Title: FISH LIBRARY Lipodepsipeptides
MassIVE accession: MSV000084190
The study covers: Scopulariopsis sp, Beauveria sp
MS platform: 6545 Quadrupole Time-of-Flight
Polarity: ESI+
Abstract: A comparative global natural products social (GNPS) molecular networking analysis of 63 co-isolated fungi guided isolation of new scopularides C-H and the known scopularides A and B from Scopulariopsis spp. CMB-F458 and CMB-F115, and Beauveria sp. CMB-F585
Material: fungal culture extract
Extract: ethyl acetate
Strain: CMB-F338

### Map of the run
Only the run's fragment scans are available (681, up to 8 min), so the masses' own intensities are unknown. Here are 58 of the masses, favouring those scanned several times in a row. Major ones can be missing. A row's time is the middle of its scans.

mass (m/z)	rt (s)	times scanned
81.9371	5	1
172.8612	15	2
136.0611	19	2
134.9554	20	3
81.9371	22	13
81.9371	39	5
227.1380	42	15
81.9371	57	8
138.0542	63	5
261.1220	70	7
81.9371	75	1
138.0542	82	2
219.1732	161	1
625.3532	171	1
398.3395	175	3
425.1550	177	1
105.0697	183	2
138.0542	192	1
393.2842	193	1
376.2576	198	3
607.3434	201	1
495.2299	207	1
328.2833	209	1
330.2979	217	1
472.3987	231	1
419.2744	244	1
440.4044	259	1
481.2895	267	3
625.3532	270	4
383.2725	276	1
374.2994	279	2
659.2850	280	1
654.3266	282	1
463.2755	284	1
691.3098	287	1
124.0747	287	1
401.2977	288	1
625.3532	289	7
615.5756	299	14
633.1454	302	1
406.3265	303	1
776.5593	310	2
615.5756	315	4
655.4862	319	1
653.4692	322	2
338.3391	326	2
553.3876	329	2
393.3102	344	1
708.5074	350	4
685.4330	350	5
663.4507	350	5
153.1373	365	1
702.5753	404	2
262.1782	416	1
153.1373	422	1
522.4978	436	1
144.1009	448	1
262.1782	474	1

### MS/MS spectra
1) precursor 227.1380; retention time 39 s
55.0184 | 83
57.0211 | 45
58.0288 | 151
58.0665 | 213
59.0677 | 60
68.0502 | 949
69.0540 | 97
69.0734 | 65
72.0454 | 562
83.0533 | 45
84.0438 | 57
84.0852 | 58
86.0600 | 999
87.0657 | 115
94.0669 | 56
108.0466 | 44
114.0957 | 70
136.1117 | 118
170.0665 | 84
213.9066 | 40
Tentative: cyclo(L-Leu-L-4-Hyp) (C11H18N2O3, [M+H]+), CC(C)CC1NC(=O)C2CC(O)CN2C1=O, or a close isomer. Compound class: Carboxylic acids and derivatives.
Peaks:
- m/z 58.0288 C2H4NO+
- m/z 58.0665 C3H8N+
- m/z 68.0502 C4H6N+
- m/z 72.0454 C3H6NO+
- m/z 86.0600 C4H8NO+
- m/z 136.1117 C9H14N+ loss of C2H5NO3

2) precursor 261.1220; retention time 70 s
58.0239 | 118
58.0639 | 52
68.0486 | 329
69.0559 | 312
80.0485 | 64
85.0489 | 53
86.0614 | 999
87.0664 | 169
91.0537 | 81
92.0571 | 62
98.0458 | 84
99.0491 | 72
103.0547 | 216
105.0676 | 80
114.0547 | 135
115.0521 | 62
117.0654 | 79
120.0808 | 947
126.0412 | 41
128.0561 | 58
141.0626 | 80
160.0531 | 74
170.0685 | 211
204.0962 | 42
Ion C14H17N2O3+, likely [M+H]+ of C14H16N2O3; structure open. Estimated probability 0.97. Class: Carboxylic acids and derivatives.
Peaks:
- m/z 58.0639 C3H8N+
- m/z 68.0486 C4H6N+
- m/z 80.0485 C5H6N+
- m/z 86.0614 C4H8NO+
- m/z 91.0537 C7H7+
- m/z 103.0547 C8H7+
- m/z 105.0676 C8H9+
- m/z 114.0547 C5H8NO2+
- m/z 115.0521 C9H7+
- m/z 117.0654 C4H9N2O2+
- m/z 120.0808 C8H10N+
Structure candidates for C14H16N2O3 [M+H]+, most likely first:
- cyclo(Phe-4-Hyp), O=C1C(Cc2ccccc2)N=C(O)C2CC(O)CN12: 44%
- cyclo(-L-Phe-D-6-Hyp), O=C1C(Cc2ccccc2)N=C(O)C2(O)CCCN12: 21%
- O=C1NC(Cc2ccccc2)C(=O)N2CCC(O)C12: 7%
- 3S-hydroxylcyclo(S-Pro-S-Phe), O=C1NC(Cc2ccccc2)C(=O)N2C(O)CCC12: 6%
- not listed: 22%

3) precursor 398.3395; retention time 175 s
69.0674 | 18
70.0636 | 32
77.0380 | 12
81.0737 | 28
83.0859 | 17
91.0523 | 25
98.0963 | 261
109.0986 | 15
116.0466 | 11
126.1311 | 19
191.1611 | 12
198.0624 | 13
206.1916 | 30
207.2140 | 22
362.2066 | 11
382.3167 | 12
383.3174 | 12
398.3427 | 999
Ion C27H44NO+, likely [M+H]+ of C27H43NO; structure open. Estimated probability 0.82. Class: Steroids and steroid derivatives.
Peaks:
- m/z 70.0636 C4H8N+
- m/z 77.0380 C6H5+
- m/z 83.0859 C6H11+
- m/z 91.0523 C7H7+
- m/z 98.0963 C6H12N+
- m/z 206.1916 C14H24N+
- m/z 398.3427 C27H44NO+ precursor
Structure candidates for C27H43NO [M+H]+, most likely first:
- Solanidine, CC1CCC2C(C)C3C(CC4C5CC=C6CC(O)CCC6(C)C5CCC43C)N2C1: 33%
- CC1CCC2C(C)C3C(CC4C5CCC6=CC(O)CCC6(C)C5CCC43C)N2C1: 5%
- Veralinine, CC1CCC(C(C)C2(C)CCC3C2=CCC2C3CC=C3CC(O)CCC32C)NC1: 3%
- not listed: 59%

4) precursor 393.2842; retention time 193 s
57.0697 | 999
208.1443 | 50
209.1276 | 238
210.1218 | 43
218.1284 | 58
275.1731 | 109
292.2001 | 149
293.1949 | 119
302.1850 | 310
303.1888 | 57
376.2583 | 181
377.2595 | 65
Tentatively CC(C)(C)C(=O)Nc1cc(NC(=O)C(C)(C)C)cc(NC(=O)C(C)(C)C)c1 (C21H33N3O3, [M+NH4]+). Estimated probability 0.70.
Peaks:
- m/z 57.0697 C4H9+
- m/z 208.1443 C11H18N3O+
- m/z 209.1276 C11H17N2O2+
- m/z 210.1218 C10H16N3O2+
- m/z 218.1284 C12H16N3O+
- m/z 275.1731 C16H23N2O2+
- m/z 292.2001 C16H26N3O2+
- m/z 293.1949 C15H25N4O2+
- m/z 376.2583 C21H34N3O3+ loss of NH3
Structure candidates for C21H33N3O3 [M+NH4]+, most likely first:
- CC(C)(C)C(=O)Nc1cc(NC(=O)C(C)(C)C)cc(NC(=O)C(C)(C)C)c1: 70%
- CC(C)(C)C(=O)Nc1cccc(NC(=O)C(C)(C)C)c1NC(=O)C(C)(C)C: 4%
- not listed: 26%

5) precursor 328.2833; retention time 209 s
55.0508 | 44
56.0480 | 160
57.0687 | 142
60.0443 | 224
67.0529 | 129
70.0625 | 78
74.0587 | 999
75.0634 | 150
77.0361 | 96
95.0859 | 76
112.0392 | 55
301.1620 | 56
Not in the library, but it fragments like 3-hydroxyhexadecanoyl serine (CCCCCCCCCCCCCC(O)CC(=O)NC(CO)C(=O)O) offset by -31.9898 = -O2. So [M+H]+ of C19H37NO3. Treat the relationship as a lead only.
Peaks:
- m/z 56.0480 C3H6N+
- m/z 57.0687 C4H9+
- m/z 60.0443 C2H6NO+
- m/z 67.0529 C5H7+
- m/z 74.0587 C3H8NO+
- m/z 95.0859 C7H11+

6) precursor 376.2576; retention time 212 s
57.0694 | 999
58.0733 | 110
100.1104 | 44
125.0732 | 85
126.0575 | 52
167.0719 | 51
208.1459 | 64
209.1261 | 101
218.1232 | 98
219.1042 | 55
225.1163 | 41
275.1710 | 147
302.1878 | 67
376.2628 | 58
Ion C21H34N3O3+, likely [M+H]+ of C21H33N3O3; structure open. Estimated probability 0.79.
Peaks:
- m/z 57.0694 C4H9+
- m/z 100.1104 C6H14N+
- m/z 209.1261 C11H17N2O2+
- m/z 302.1878 C17H24N3O2+ loss of C4H10O
Structure candidates for C21H33N3O3 [M+H]+, most likely first:
- CC(C)(C)C(=O)Nc1cc(NC(=O)C(C)(C)C)cc(NC(=O)C(C)(C)C)c1: 27%
- not listed: 73%

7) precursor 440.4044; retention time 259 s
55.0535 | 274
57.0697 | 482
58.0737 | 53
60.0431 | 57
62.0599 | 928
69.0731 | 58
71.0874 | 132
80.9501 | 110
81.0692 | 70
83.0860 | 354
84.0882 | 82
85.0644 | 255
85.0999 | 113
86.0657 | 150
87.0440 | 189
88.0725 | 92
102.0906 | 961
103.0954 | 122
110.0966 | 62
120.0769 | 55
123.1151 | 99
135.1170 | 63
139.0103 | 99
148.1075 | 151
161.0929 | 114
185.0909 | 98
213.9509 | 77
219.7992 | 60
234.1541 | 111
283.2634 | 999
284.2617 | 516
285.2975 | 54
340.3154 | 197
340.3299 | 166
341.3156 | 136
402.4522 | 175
Ion C27H54NO3+, likely [M+H]+ of C27H53NO3; structure open. A better scan would help confirm this. Estimated probability 0.80.
Peaks:
- m/z 55.0535 C4H7+
- m/z 57.0697 C4H9+
- m/z 60.0431 C2H6NO+
- m/z 62.0599 C2H8NO+
- m/z 81.0692 C6H9+
- m/z 83.0860 C6H11+
- m/z 85.0644 C5H9O+
- m/z 85.0999 C6H13+
- m/z 87.0440 C4H7O2+
- m/z 102.0906 C5H12NO+
- m/z 110.0966 C7H12N+
- m/z 123.1151 C9H15+
- m/z 135.1170 C10H15+
- m/z 283.2634 C18H35O2+
- m/z 341.3156 C25H41+
Structure candidates for C27H53NO3 [M+H]+, most likely first:
- CCCCCCCCCCCCCCCC(=O)OCCN1C(C)(C)CC(O)CC1(C)C (in silico): 16%
- not listed: 84%

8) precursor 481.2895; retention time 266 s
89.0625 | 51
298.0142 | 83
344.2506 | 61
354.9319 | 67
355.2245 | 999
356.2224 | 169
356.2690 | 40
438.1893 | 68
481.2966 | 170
Ion C28H42NaO5+, likely [M+Na]+ of C28H42O5; structure open. Estimated probability 0.81. Class: Prenol lipids.

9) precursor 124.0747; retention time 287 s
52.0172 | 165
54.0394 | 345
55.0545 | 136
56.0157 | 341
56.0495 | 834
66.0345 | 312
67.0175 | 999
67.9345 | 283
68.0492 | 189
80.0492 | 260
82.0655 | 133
Ion C7H10NO+, likely [M+H]+ of C7H9NO; structure open. Estimated probability 0.94.
Peaks:
- m/z 52.0172 C3H2N+ loss of C4H8O
- m/z 55.0545 C4H7+ loss of C3H3NO
- m/z 56.0495 C3H6N+ loss of C4H4O
- m/z 66.0345 C4H4N+ loss of C3H6O
- m/z 67.0175 C4H3O+ loss of C3H7N
- m/z 68.0492 C4H6N+ loss of C3H4O
- m/z 80.0492 C5H6N+ loss of C2H4O
- m/z 82.0655 C5H8N+ loss of C2H2O

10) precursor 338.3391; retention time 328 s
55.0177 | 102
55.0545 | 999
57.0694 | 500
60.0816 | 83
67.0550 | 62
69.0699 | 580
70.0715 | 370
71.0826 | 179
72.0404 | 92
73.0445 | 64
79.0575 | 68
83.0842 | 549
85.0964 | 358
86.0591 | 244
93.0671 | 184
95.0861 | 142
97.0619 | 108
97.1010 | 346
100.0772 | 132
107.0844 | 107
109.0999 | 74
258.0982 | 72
Ion C22H44NO+, likely [M+H]+ of C22H43NO; structure open. Estimated probability 0.93. Class: Fatty Acyls.
Peaks:
- m/z 55.0177 C3H3O+
- m/z 55.0545 C4H7+
- m/z 57.0694 C4H9+
- m/z 60.0816 C3H10N+
- m/z 67.0550 C5H7+
- m/z 69.0699 C5H9+
- m/z 83.0842 C6H11+
- m/z 86.0591 C4H8NO+
- m/z 95.0861 C7H11+
- m/z 97.1010 C7H13+
- m/z 100.0772 C5H10NO+
- m/z 107.0844 C8H11+
- m/z 109.0999 C8H13+

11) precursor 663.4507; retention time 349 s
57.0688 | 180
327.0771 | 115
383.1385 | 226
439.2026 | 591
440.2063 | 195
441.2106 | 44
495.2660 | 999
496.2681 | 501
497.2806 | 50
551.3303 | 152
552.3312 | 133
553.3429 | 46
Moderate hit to Tris(2,4-di-tert-butylphenyl)phosphate, c1(C(C)(C)C)cc(C(C)(C)C)ccc1OP(=O)(Oc1ccc(C(C)(C)C)cc1C(C)(C)C)Oc1ccc(C(C)(C)C)cc1C(C)(C)C; C42H63O4P as [M+H]+. The formula is firmer than the structure. Class: Organic acids and derivatives > Organic phosphoric acids and derivatives.
Peaks:
- m/z 383.1385 C22H24O4P+
- m/z 439.2026 C26H32O4P+
- m/z 495.2660 C30H40O4P+
- m/z 551.3303 C34H48O4P+

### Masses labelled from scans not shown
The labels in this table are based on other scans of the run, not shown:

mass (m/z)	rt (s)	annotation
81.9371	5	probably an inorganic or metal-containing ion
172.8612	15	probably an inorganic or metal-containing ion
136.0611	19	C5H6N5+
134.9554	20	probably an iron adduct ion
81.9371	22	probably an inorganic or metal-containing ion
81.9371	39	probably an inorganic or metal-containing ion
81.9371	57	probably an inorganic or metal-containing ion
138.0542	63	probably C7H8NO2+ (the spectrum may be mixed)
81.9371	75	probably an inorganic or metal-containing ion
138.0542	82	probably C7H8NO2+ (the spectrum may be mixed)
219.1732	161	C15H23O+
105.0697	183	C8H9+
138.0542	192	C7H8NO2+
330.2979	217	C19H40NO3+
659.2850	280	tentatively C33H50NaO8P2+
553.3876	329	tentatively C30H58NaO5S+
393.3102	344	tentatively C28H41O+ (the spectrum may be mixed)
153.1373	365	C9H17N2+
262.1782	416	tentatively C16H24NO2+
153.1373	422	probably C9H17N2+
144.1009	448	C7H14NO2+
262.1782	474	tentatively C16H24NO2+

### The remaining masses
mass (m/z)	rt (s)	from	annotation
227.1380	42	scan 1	tentatively cyclo(L-Leu-L-4-Hyp) or an isomer, C11H18N2O3 [M+H]+
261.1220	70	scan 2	probably C14H16N2O3 [M+H]+
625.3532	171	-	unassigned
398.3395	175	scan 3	probably C27H43NO [M+H]+
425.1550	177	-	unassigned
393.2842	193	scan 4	tentatively CC(C)(C)C(=O)Nc1cc(NC(=O)C(C)(C)C)cc(NC(=O)C(C)(C)C)c1, C21H33N3O3 [M+NH4]+, usually a lab contaminant
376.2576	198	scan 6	probably C21H33N3O3 [M+H]+
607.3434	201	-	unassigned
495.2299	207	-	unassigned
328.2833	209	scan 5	probably C19H37NO3 [M+H]+
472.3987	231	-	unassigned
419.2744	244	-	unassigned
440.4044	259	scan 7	probably C27H53NO3 [M+H]+
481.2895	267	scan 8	probably C28H42O5 [M+Na]+
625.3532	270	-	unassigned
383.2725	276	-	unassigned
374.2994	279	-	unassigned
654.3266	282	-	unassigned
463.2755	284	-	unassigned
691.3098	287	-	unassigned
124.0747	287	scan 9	probably C7H9NO [M+H]+
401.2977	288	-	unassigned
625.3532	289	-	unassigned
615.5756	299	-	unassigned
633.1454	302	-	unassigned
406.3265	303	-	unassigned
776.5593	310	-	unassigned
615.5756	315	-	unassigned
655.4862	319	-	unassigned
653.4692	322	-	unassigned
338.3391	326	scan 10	probably C22H43NO [M+H]+
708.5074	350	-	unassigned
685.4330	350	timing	probably [M+Na]+ of the molecule that gives 663.4507 (tentatively Tris(2,4-di-tert-butylphenyl)phosphate or an isomer), usually a lab contaminant
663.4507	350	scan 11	tentatively Tris(2,4-di-tert-butylphenyl)phosphate or an isomer, C42H63O4P [M+H]+, usually a lab contaminant
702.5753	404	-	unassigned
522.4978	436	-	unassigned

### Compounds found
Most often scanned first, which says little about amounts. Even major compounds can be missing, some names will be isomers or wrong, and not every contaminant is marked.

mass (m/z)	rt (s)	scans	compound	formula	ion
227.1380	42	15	tentatively cyclo(L-Leu-L-4-Hyp) or an isomer	C11H18N2O3	[M+H]+
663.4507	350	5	tentatively Tris(2,4-di-tert-butylphenyl)phosphate or an isomer, usually a lab contaminant	C42H63O4P	[M+H]+
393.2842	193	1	tentatively CC(C)(C)C(=O)Nc1cc(NC(=O)C(C)(C)C)cc(NC(=O)C(C)(C)C)c1, usually a lab contaminant	C21H33N3O3	[M+NH4]+